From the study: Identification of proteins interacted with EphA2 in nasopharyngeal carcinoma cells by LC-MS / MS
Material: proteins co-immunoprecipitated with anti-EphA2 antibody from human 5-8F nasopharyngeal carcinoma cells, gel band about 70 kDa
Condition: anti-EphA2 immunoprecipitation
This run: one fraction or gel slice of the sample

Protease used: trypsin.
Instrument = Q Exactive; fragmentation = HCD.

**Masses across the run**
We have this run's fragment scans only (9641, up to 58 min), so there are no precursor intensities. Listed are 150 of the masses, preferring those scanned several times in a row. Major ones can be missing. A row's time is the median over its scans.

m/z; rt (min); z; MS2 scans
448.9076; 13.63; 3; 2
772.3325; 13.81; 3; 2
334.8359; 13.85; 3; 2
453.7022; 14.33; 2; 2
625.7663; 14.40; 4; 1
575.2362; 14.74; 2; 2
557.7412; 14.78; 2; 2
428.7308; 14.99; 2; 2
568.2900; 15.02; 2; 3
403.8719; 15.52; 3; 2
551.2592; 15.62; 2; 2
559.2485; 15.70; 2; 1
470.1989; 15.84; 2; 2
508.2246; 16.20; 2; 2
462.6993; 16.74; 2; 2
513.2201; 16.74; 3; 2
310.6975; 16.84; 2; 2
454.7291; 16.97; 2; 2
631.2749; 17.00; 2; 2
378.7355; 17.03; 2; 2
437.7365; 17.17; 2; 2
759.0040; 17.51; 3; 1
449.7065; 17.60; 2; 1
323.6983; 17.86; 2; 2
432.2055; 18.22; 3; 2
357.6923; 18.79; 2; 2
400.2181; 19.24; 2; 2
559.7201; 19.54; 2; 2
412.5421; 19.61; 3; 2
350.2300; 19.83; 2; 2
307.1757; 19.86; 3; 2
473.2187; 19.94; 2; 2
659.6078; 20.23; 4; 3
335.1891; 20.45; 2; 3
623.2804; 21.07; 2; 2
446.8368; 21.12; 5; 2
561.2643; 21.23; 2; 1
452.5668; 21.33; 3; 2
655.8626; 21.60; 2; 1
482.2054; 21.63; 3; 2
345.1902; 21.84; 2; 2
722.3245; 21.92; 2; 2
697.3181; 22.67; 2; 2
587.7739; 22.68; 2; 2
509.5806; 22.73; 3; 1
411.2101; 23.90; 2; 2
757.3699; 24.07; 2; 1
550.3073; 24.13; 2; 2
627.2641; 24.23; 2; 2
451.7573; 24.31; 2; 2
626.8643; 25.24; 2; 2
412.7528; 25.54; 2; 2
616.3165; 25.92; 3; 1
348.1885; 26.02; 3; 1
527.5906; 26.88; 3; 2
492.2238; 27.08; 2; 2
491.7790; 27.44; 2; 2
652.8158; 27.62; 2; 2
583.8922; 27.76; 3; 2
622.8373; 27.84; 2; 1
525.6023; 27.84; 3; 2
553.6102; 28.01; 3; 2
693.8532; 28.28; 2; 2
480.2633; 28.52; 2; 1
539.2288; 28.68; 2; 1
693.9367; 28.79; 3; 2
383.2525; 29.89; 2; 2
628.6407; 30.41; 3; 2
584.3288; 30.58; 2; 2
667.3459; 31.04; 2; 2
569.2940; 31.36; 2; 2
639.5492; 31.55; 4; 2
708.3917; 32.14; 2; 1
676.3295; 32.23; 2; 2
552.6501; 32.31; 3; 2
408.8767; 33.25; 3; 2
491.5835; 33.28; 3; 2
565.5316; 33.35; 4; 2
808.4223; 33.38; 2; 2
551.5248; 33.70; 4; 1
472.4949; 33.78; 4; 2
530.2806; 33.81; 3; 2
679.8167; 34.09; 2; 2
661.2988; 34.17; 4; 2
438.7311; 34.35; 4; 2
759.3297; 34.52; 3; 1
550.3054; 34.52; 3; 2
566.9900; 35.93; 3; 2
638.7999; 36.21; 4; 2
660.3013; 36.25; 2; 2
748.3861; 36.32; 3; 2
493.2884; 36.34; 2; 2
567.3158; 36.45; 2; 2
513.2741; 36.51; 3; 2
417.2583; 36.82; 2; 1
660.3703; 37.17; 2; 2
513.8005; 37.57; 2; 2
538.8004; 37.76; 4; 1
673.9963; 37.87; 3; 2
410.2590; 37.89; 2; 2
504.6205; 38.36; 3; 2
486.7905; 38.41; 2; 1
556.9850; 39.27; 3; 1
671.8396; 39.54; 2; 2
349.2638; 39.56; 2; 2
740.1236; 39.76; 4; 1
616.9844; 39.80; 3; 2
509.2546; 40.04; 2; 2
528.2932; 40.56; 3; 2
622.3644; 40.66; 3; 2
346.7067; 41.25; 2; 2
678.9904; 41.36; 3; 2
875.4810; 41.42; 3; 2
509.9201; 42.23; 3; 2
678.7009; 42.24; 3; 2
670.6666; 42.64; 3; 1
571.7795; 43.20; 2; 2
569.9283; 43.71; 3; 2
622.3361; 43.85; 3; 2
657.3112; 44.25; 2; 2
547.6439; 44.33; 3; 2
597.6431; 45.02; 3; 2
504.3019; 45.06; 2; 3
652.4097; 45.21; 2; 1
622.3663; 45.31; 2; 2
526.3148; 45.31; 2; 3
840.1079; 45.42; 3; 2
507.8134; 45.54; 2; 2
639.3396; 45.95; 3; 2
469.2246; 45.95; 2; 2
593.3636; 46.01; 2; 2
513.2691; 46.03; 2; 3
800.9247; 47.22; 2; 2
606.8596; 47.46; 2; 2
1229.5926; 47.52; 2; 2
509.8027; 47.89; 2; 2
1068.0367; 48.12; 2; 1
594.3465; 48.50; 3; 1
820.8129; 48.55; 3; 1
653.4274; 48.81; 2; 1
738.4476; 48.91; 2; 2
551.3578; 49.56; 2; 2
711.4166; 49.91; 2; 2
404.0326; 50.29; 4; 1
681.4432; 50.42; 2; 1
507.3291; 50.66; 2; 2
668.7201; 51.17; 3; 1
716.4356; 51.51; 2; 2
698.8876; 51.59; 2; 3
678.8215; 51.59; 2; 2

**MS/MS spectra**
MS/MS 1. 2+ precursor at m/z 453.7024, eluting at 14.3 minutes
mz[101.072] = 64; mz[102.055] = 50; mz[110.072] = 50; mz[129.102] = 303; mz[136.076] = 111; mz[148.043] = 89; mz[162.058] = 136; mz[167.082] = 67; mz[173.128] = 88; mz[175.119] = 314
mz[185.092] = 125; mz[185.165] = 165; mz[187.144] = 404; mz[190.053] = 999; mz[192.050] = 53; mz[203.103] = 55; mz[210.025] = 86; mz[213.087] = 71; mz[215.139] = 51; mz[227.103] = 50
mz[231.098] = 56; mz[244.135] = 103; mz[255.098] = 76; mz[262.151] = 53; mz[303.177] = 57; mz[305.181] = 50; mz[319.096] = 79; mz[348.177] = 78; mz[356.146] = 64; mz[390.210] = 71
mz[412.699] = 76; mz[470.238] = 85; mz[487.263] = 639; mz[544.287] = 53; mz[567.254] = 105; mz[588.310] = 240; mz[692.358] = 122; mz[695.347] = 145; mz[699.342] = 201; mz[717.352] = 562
Match: [Acetyl]-M[Oxidation]ETPSQR (confidence 0.99)
Protein: Prelamin-A/C (LMNA, P02545)
Peak labels:
- b1, 190.053
- y4, 487.263
- y6, 717.352
- y1, 175.119
- y5, 588.310
- y6-H2O, 699.342
- a1, 162.058
- int PS, 185.092
- y4²⁺, 244.135
- y4-NH3, 470.238
- b2, 319.096
- b2-CH4SO, 255.098
- y3, 390.210
- int ET-H2O, 213.087
- int PS-H2O, 167.082
- imm Q, 101.072
- b3-CH4SO, 356.146
- y2, 303.177
- int ET, 231.098
- int ET-CO, 203.103
- imm E, 102.055

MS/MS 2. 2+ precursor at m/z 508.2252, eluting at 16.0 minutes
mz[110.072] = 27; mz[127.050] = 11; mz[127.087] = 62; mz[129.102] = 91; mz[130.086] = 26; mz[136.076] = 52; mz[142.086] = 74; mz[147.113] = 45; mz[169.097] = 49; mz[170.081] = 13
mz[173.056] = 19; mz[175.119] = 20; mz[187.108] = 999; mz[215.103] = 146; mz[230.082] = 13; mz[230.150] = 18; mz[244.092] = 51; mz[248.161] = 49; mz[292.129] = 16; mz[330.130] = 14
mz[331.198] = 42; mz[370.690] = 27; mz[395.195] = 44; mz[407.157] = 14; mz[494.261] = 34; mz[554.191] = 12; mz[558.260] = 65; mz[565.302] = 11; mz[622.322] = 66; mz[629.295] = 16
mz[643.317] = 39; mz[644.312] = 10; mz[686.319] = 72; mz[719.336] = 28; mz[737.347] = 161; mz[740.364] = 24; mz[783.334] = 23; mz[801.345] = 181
Match: DVDGAYM[Oxidation]TK (confidence 0.99)
Protein: Keratin, type II cytoskeletal 1 (KRT1, P04264) (or a close relative), a common contaminant
Peak labels:
- a2, 187.108
- y7, 801.345
- y7-CH4SO, 737.347
- b2, 215.103
- y1-H2O, 129.102
- y6, 686.319
- y6-CH4SO, 622.322
- y4, 558.260
- imm Y, 136.076
- int DGA, 244.092
- y2, 248.161
- y1, 147.113
- y3, 395.195
- y3-CH4SO, 331.198
- y4-CH4SO, 494.261
- y1-NH3, 130.086
- y7-H2O, 783.334
- int DG, 173.056
- y2-H2O, 230.150
- y5, 629.295
- int GAY, 292.129
- int DGAY, 407.157
- b3, 330.130
- y5-CH4SO, 565.302

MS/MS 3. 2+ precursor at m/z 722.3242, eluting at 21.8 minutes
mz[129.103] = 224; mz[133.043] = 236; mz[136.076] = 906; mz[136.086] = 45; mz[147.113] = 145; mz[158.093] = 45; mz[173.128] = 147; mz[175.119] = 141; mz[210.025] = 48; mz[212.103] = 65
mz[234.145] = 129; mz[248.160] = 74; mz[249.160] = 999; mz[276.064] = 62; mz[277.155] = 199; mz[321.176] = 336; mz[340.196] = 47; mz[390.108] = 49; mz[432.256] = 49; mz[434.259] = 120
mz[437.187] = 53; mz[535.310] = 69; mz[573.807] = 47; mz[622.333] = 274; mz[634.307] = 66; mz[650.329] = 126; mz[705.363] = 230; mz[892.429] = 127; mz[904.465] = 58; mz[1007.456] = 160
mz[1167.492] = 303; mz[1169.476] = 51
Match: YIC[Carbamidomethyl]DNQDTISSK (confidence 0.99)
Protein: Albumin (ALB, P02769, Bos taurus), a common contaminant
Peak labels:
- a2, 249.160
- imm Y, 136.076
- y3, 321.176
- y10, 1167.492
- imm C(cam), 133.043
- y1-H2O, 129.103
- b2, 277.155
- y9, 1007.456
- y1, 147.113
- y2, 234.145
- y8, 892.429
- y6, 650.329
- y4, 434.259
- y5, 535.310
- int C[Carbamidomethyl]D, 276.064
- b3, 437.187
- int C[Carbamidomethyl]DN, 390.108

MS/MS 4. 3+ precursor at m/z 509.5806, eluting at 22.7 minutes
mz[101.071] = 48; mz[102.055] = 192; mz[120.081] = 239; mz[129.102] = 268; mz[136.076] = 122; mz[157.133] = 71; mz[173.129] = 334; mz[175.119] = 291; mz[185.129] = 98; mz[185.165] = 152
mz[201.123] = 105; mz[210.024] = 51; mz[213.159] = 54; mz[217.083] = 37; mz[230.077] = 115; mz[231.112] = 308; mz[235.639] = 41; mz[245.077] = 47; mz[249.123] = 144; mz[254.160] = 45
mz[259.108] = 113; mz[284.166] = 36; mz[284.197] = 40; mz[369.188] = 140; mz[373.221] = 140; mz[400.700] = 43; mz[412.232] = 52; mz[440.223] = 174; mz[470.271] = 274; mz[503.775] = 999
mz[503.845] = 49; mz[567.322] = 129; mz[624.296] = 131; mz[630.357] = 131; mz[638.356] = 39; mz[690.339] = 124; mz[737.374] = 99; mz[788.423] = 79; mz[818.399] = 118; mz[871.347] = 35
Match: EFEDPRDAPPPTR (confidence 0.99)
Protein: U1 small nuclear ribonucleoprotein 70 kDa (SNRNP70, P08621)
Peak labels:
- y9²⁺, 503.775
- y1, 175.119
- y4, 470.271
- imm F, 120.081
- a1, 102.055
- int PRDA, 440.223
- a2, 249.123
- y3, 373.221
- int DPR, 369.188
- y5, 567.322
- y12-H2O²⁺, 690.339
- b2-H2O, 259.108
- int ED, 245.077
- int PR, 254.160
- y4²⁺, 235.639
- y6, 638.356
- int ED-CO, 217.083
- y5²⁺, 284.166

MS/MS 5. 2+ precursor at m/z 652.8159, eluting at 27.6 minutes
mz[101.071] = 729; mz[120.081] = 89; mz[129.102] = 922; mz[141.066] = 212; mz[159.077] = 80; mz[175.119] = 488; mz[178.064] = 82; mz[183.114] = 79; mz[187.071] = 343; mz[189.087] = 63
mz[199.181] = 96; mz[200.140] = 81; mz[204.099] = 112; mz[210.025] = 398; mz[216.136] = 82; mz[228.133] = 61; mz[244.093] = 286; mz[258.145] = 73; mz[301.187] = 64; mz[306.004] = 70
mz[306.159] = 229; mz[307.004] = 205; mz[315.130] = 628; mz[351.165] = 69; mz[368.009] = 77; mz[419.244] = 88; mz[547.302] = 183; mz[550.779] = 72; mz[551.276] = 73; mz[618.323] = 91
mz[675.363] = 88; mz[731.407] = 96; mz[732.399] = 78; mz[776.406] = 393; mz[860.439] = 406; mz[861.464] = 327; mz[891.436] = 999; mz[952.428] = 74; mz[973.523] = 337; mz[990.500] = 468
Match: ADQVDTQQLMR (confidence 0.99)
Protein: EH domain-containing protein 4 (EHD4, Q9H223)
Peak labels:
- y7, 891.436
- imm Q, 101.071
- b3, 315.130
- y1, 175.119
- y8, 990.500
- y6, 776.406
- b2, 187.071
- int DQ, 244.093
- y2, 306.159
- y4, 547.302
- y3, 419.244
- y5, 675.363
- int QV-CO, 200.140
- a2, 159.077
- y9-NH3²⁺, 551.276
- y9-H2O²⁺, 550.779
- int QV, 228.133

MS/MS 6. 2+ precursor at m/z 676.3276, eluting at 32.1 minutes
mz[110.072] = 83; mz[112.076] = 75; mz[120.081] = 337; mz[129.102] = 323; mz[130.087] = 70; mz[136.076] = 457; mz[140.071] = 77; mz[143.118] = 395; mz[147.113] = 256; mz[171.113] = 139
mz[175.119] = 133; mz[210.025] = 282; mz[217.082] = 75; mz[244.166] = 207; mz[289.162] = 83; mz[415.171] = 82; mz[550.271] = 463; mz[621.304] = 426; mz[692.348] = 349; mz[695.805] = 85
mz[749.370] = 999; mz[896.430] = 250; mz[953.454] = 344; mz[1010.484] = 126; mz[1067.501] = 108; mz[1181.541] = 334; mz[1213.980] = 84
Match: VAGGGGGFGAAGGFGGR (confidence 0.99)
Protein: Keratin, type II cytoskeletal 2 epidermal (KRT2, P35908) (or a close relative), a common contaminant
Peak labels:
- y9, 749.370
- y6, 550.271
- y7, 621.304
- a2, 143.118
- y8, 692.348
- y11, 953.454
- imm F, 120.081
- y15, 1181.541
- y10, 896.430
- b2, 171.113
- y1, 175.119
- y12, 1010.484
- y13, 1067.501
- y3, 289.162

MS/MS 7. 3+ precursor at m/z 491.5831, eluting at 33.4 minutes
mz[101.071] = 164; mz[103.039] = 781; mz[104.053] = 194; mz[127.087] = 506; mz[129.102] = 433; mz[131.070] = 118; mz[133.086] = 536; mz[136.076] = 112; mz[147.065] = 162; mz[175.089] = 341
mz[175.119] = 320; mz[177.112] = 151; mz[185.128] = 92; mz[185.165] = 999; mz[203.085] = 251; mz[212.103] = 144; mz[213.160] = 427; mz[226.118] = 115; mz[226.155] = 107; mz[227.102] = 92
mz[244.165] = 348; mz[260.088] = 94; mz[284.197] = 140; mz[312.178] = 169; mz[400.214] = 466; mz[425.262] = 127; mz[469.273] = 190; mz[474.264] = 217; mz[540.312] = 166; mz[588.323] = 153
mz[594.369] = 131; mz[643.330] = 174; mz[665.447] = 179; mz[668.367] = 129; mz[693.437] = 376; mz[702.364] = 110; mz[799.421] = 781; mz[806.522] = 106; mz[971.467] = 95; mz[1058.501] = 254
Match: VLAMSGDPNYLHR (confidence 0.99)
Protein: Serine/threonine-protein phosphatase 2A 65 kDa regulatory subunit A alpha isoform (PPP2R1A, P30153)
Peak labels:
- a2, 185.165
- y6, 799.421
- y6²⁺, 400.214
- b2, 213.160
- int AM-CO, 175.089
- y1, 175.119
- y9, 1058.501
- int AM, 203.085
- imm M, 104.053
- y2, 312.178
- y4, 588.323
- int PN, 212.103
- b3, 284.197
- y3, 425.262
- imm Y, 136.076
- y5, 702.364
- y8, 971.467
- int SGD, 260.088
- int LA, 185.128

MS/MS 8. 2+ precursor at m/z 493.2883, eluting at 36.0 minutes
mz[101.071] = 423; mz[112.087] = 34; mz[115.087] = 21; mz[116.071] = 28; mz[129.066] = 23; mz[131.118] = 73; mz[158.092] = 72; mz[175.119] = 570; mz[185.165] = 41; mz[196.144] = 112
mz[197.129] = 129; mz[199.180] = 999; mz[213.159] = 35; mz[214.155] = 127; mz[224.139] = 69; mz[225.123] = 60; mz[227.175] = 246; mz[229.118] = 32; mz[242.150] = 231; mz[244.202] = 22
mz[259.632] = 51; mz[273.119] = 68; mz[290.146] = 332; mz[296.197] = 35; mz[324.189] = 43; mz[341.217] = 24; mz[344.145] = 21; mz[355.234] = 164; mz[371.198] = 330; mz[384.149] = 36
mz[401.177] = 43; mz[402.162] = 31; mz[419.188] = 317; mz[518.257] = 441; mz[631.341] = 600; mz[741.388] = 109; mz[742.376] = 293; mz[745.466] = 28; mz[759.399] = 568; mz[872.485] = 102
Match: LLQLVEDR (confidence 0.99)
Protein: Probable ATP-dependent RNA helicase DDX5 (DDX5, P17844)
Peak labels:
- a2, 199.180
- y5, 631.341
- y1, 175.119
- y6, 759.399
- y4, 518.257
- imm Q, 101.071
- y2, 290.146
- y6-H2O²⁺, 371.198
- y3, 419.188
- y6-NH3, 742.376
- b2, 227.175
- int LQ, 242.150
- b3, 355.234
- int LQ-CO, 214.155
- y6-H2O, 741.388
- y7, 872.485
- y1-NH3, 158.092
- y2-NH3, 273.119
- y4²⁺, 259.632
- y3-H2O, 401.177
- int LV-CO, 185.165
- int LV, 213.159
- imm R-NH3, 112.087
- int VE, 229.118
- y3-NH3, 402.162
- int QLV, 341.217
- int VED, 344.145

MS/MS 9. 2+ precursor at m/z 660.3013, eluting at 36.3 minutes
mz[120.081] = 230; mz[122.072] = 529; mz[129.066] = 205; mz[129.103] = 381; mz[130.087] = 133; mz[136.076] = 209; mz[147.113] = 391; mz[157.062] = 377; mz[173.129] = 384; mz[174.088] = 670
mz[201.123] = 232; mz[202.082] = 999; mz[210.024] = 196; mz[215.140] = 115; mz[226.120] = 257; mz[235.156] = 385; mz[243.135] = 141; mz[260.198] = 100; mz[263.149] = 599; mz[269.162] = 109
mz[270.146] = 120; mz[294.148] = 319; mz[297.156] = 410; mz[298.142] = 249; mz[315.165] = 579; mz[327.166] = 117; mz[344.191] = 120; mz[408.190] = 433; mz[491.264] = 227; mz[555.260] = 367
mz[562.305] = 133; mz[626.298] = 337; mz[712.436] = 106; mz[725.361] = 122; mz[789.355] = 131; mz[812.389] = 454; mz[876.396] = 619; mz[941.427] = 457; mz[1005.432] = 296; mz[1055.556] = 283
Match: NSLESYAFNM[Oxidation]K (confidence 0.99)
Protein: Heat shock cognate 71 kDa protein (HSPA8, P11142)
Peak labels:
- b2, 202.082
- a2, 174.088
- y7, 876.396
- b3, 315.165
- y7-CH4SO, 812.389
- y3, 408.190
- b3-H2O, 297.156
- y1, 147.113
- int SL-CO, 173.129
- y1-H2O, 129.103
- y4, 555.260
- y5, 626.298
- y2, 294.148
- y8, 1005.432
- b3-NH3, 298.142
- int SL, 201.123
- imm F, 120.081
- y4-CH4SO, 491.264
- imm Y, 136.076
- int LE, 243.135
- y1-NH3, 130.087
- y6, 789.355
- y6-CH4SO, 725.361
- y3-CH4SO, 344.191
- int LE-CO, 215.140

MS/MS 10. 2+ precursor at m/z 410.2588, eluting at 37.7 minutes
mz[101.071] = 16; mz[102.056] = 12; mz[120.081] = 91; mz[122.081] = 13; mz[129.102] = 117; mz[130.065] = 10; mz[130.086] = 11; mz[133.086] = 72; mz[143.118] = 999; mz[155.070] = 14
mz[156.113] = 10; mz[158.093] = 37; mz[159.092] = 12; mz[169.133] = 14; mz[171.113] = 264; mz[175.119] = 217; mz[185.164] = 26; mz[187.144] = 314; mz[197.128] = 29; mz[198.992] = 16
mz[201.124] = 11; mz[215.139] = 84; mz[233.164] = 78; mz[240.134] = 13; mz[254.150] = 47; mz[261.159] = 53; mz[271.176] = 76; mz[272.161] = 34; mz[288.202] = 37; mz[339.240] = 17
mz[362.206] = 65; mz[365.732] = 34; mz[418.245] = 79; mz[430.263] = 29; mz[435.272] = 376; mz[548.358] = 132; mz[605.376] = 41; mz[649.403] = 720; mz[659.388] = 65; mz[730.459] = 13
Match: AVTIFIR (confidence 0.98)
Protein: T-complex protein 1 subunit epsilon (CCT5, P48643) (or a close relative)
Peak labels:
- a2, 143.118
- y5, 649.403
- y3, 435.272
- int TI-CO, 187.144
- b2, 171.113
- y1, 175.119
- y4, 548.358
- imm F, 120.081
- int TI, 215.139
- y3-NH3, 418.245
- int IF-CO, 233.164
- y2-NH3, 271.176
- int TIF, 362.206
- int IF, 261.159
- b3-H2O, 254.150
- y1-NH3, 158.093
- y2, 288.202
- b3, 272.161
- y6-H2O²⁺, 365.732
- int TI-H2O, 197.128
- y6-H2O, 730.459
- int VT, 201.124

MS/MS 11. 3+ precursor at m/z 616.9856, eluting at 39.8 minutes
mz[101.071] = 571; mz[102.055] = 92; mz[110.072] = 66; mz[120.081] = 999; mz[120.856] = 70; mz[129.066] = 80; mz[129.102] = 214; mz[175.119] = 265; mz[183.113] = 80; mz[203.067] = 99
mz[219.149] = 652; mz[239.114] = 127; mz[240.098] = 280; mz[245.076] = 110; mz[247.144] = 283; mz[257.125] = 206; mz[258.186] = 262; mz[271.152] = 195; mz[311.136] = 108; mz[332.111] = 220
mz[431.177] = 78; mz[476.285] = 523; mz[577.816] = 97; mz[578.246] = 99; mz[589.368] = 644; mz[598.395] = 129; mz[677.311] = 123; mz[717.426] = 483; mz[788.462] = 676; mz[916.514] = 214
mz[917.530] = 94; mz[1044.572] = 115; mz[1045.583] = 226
Match: VFSDEVQQQAQLSTIR (confidence 0.99)
Protein: Eukaryotic translation initiation factor 3 subunit L (EIF3L, Q9Y262)
Peak labels:
- imm F, 120.081
- y7, 788.462
- a2, 219.149
- y5, 589.368
- imm Q, 101.071
- y4, 476.285
- y6, 717.426
- b2, 247.144
- y1, 175.119
- int SDE, 332.111
- y8, 916.514
- int QQ, 257.125
- b6, 677.311
- y9, 1044.572
- int DE, 245.076
- b5, 578.246
- int SD, 203.067
- y10-H2O²⁺, 577.816
- imm E, 102.055
- int SDEV, 431.177

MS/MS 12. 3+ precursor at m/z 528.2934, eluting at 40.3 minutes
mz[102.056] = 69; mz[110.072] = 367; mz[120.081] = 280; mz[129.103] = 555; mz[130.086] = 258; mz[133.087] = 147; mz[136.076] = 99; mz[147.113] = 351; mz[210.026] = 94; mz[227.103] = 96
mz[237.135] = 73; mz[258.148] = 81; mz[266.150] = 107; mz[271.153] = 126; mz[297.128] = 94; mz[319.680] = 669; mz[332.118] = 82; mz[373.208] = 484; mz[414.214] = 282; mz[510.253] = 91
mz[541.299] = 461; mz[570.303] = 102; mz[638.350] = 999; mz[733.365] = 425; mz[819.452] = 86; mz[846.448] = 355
Match: YLHVGYIVPPAPEK (confidence 0.99)
Protein: Sorting nexin-2 (SNX2, O60749)
Peak labels:
- y6, 638.350
- y6²⁺, 319.680
- y1-H2O, 129.103
- y3, 373.208
- y5, 541.299
- b6, 733.365
- imm H, 110.072
- b7, 846.448
- y1, 147.113
- b3, 414.214
- y1-NH3, 130.086
- y5²⁺, 271.153
- int PPA, 266.150
- b5, 570.303
- imm Y, 136.076
- int PE, 227.103
- y2-H2O, 258.148
- int HV, 237.135
- imm E, 102.056

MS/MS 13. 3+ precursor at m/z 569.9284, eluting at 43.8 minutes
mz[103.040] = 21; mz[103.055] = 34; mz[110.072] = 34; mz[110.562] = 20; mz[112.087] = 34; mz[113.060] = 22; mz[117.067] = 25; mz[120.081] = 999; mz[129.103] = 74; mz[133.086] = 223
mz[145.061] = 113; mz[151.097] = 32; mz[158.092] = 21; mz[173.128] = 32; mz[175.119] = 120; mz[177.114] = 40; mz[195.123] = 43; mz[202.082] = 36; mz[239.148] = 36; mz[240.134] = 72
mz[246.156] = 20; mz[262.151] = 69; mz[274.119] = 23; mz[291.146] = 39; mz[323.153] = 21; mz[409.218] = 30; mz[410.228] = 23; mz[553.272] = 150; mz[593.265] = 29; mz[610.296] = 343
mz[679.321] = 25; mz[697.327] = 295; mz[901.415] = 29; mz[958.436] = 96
Match: GSLGGGFSSGGFSGGSFSR (confidence 0.99)
Protein: Keratin, type I cytoskeletal 10 (KRT10, P13645) (or a close relative), a common contaminant
Peak labels:
- imm F, 120.081
- y6, 610.296
- y7, 697.327
- y5, 553.272
- y1, 175.119
- b2, 145.061
- y10, 958.436
- b3-H2O, 240.134
- y2, 262.151
- int SGG, 202.082
- imm R-NH3, 112.087
- y3, 409.218
- y9, 901.415
- y6-NH3, 593.265
- y7-H2O, 679.321
- a2, 117.067
- y1-NH3, 158.092

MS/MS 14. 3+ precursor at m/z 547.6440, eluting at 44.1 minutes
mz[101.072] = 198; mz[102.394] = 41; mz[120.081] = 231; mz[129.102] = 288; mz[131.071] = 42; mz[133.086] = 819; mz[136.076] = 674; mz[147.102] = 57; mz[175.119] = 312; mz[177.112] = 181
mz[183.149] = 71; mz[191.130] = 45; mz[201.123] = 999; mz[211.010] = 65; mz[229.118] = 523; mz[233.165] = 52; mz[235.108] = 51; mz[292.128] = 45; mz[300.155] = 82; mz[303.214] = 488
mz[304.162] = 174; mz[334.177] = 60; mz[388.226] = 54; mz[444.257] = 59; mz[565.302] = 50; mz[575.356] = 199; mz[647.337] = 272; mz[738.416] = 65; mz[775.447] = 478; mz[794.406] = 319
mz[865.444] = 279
Match: KYAVLYQPLFDKR (confidence 0.99)
Protein: Nucleosome assembly protein 1-like 1 (NAP1L1, P55209)
Peak labels:
- imm Y, 136.076
- y2, 303.214
- y6, 775.447
- y1, 175.119
- imm F, 120.081
- b5, 575.356
- imm Q, 101.072
- b6, 738.416
- int YAV, 334.177
- b4-H2O, 444.257
- y6²⁺, 388.226
- y4, 565.302

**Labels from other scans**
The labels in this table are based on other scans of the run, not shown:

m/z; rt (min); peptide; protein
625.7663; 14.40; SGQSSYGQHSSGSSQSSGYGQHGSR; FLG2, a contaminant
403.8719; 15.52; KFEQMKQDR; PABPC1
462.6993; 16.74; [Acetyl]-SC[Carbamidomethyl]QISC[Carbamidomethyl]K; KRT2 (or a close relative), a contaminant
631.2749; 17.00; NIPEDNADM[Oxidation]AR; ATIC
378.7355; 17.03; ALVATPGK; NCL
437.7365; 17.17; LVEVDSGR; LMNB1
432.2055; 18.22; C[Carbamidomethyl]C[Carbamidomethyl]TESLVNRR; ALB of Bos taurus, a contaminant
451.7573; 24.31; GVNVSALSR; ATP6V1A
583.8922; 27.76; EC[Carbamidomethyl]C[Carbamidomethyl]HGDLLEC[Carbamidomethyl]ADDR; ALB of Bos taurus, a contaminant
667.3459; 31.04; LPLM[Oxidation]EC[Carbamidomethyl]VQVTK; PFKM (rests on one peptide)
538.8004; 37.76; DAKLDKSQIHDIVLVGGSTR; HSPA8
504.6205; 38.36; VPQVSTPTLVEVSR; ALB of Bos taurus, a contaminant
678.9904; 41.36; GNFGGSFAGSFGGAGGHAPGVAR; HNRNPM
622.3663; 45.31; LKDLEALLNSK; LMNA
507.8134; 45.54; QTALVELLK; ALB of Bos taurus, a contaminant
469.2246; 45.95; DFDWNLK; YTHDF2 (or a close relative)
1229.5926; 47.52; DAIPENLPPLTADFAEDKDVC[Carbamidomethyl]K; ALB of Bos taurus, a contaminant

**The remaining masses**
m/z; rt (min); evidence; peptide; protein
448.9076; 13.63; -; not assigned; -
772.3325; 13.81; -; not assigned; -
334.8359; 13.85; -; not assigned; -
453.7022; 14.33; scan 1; [Acetyl]-M[Oxidation]ETPSQR; LMNA
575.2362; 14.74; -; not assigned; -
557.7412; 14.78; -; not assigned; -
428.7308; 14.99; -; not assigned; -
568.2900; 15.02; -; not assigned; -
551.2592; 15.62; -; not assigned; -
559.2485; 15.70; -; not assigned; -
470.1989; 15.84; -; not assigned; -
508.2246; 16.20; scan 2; DVDGAYM[Oxidation]TK; KRT1 (or a close relative), a contaminant
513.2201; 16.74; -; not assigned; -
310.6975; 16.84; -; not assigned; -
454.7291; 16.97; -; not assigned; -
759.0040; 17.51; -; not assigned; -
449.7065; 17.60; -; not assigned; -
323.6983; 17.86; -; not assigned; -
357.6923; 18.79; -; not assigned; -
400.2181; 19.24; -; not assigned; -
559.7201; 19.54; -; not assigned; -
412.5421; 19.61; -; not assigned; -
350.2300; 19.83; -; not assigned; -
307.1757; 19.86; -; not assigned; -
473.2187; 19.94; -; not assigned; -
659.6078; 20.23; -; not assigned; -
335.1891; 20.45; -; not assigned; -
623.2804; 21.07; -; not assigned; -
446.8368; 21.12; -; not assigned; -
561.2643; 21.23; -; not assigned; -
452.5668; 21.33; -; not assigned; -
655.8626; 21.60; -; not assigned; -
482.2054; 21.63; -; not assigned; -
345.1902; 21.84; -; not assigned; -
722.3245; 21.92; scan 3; YIC[Carbamidomethyl]DNQDTISSK; ALB of Bos taurus, a contaminant
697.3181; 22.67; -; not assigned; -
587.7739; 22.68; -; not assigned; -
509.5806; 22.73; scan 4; EFEDPRDAPPPTR; SNRNP70
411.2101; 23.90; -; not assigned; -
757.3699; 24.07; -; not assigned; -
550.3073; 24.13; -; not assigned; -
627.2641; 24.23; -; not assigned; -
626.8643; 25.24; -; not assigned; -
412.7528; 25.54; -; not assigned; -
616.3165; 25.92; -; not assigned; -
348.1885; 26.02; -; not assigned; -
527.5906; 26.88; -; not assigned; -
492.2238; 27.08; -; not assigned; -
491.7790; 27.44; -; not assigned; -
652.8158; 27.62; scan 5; ADQVDTQQLMR; EHD4
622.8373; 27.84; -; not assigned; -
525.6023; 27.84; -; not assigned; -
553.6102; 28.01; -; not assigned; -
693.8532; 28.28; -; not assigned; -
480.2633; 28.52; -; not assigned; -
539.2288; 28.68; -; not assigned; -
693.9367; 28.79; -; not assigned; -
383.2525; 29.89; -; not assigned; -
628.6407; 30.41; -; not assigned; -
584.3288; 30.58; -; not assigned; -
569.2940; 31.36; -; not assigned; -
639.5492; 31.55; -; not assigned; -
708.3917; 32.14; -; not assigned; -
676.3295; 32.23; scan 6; VAGGGGGFGAAGGFGGR; KRT2 (or a close relative), a contaminant
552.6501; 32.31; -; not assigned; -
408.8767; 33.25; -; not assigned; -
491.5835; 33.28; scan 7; VLAMSGDPNYLHR; PPP2R1A
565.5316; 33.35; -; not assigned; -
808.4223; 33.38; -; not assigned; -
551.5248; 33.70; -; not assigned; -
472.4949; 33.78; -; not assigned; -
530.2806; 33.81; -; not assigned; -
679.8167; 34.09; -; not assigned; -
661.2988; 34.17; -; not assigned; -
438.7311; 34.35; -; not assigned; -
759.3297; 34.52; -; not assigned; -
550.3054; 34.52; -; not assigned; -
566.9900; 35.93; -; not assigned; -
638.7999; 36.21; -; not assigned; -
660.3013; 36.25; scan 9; NSLESYAFNM[Oxidation]K; HSPA8
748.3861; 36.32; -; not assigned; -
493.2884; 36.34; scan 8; LLQLVEDR; DDX5
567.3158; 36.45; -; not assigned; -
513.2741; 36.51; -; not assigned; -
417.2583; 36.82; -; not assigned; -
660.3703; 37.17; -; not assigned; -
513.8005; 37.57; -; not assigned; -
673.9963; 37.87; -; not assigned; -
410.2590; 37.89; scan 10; AVTIFIR; CCT5 (or a close relative)
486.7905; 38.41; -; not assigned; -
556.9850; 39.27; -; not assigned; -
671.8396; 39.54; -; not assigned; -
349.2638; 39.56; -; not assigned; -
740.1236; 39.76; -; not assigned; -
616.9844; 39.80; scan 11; VFSDEVQQQAQLSTIR; EIF3L
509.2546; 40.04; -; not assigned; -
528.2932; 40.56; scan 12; YLHVGYIVPPAPEK; SNX2
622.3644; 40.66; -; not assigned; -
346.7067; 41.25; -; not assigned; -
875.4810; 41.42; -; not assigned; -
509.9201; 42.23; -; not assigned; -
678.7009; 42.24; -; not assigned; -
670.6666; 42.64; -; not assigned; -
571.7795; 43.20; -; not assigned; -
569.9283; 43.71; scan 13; GSLGGGFSSGGFSGGSFSR; KRT10 (or a close relative), a contaminant
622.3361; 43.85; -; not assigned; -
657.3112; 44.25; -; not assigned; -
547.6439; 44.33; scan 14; KYAVLYQPLFDKR; NAP1L1
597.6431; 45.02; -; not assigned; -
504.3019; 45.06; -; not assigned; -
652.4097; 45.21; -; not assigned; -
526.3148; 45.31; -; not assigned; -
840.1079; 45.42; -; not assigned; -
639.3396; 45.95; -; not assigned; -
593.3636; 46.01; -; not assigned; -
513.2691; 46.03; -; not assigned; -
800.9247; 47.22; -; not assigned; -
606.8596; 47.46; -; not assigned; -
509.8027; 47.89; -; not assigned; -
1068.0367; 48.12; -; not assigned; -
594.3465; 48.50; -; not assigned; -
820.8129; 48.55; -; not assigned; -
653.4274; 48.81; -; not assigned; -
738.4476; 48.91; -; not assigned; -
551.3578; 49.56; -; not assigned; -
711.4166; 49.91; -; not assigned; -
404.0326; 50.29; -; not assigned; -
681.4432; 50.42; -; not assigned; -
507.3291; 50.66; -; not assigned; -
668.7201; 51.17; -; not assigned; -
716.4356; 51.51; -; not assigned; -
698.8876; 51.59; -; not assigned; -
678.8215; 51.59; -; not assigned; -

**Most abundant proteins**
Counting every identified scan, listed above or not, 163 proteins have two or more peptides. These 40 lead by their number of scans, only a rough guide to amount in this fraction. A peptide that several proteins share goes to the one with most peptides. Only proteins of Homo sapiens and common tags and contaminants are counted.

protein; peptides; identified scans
Albumin (ALB, P02769, Bos taurus), a common contaminant; 76; 176
Heat shock cognate 71 kDa protein (HSPA8, P11142); 42; 76
Keratin, type II cytoskeletal 1 (KRT1, P04264), a common contaminant; 42; 52
Keratin, type I cytoskeletal 10 (KRT10, P13645), a common contaminant; 34; 50
T-complex protein 1 subunit gamma (CCT3, P49368); 30; 46
Stress-induced-phosphoprotein 1 (STIP1, P31948); 31; 43
Keratin, type II cytoskeletal 2 epidermal (KRT2, P35908), a common contaminant; 33; 39
Prelamin-A/C (LMNA, P02545); 30; 37
Probable ATP-dependent RNA helicase DDX5 (DDX5, P17844); 24; 36
Keratin, type I cytoskeletal 9 (KRT9, P35527), a common contaminant; 22; 33
T-complex protein 1 subunit alpha (TCP1, P17987); 21; 27
Transketolase (TKT, P29401); 17; 22
Eukaryotic translation initiation factor 3 subunit L (EIF3L, Q9Y262); 17; 22
Ras GTPase-activating protein-binding protein 1 (G3BP1, Q13283); 9; 20
Trypsin (P00761, Sus scrofa), a common contaminant; 7; 20
Polyadenylate-binding protein 1 (PABPC1, P11940); 18; 19
60 kDa heat shock protein, mitochondrial (HSPD1, P10809); 16; 19
Stress-70 protein, mitochondrial (HSPA9, P38646); 14; 19
Ras GTPase-activating protein-binding protein 2 (G3BP2, Q9UN86); 12; 19
Heterogeneous nuclear ribonucleoprotein M (HNRNPM, P52272); 14; 18
Heterogeneous nuclear ribonucleoprotein K (HNRNPK, P61978); 13; 18
Annexin A6 (ANXA6, P08133); 16; 17
Serine/threonine-protein phosphatase 2A 65 kDa regulatory subunit A alpha isoform (PPP2R1A, P30153); 13; 17
ATP-dependent RNA helicase DDX3X (DDX3X, O00571); 15; 16
Lamin-B1 (LMNB1, P20700); 15; 15
Heterogeneous nuclear ribonucleoprotein Q (SYNCRIP, O60506); 13; 15
T-complex protein 1 subunit zeta (CCT6A, P40227); 12; 15
Alpha-2-HS-glycoprotein (AHSG, P12763, Bos taurus), a common contaminant; 10; 14
ATPase family AAA domain-containing protein 3A (ATAD3A, Q9NVI7); 12; 13
Elongation factor 1-alpha 1 (EEF1A1, P68104) (or a close relative); 12; 13
Eukaryotic translation initiation factor 3 subunit D (EIF3D, O15371); 11; 13
Lysine--tRNA ligase (KARS1, Q15046); 10; 13
Dolichyl-diphosphooligosaccharide--protein glycosyltransferase subunit 1 (RPN1, P04843); 12; 12
Keratin, type II cytoskeletal 5 (KRT5, P13647), a common contaminant; 11; 12
Keratin, type II cytoskeletal 6A (KRT6A, P02538), a common contaminant; 11; 12
26S proteasome non-ATPase regulatory subunit 3 (PSMD3, O43242); 11; 12
Nucleolin (NCL, P19338); 9; 12
Keratin, type I cytoskeletal 14 (KRT14, P02533), a common contaminant; 11; 11
EH domain-containing protein 4 (EHD4, Q9H223); 9; 11
ATP-dependent 6-phosphofructokinase, liver type (PFKL, P17858); 8; 11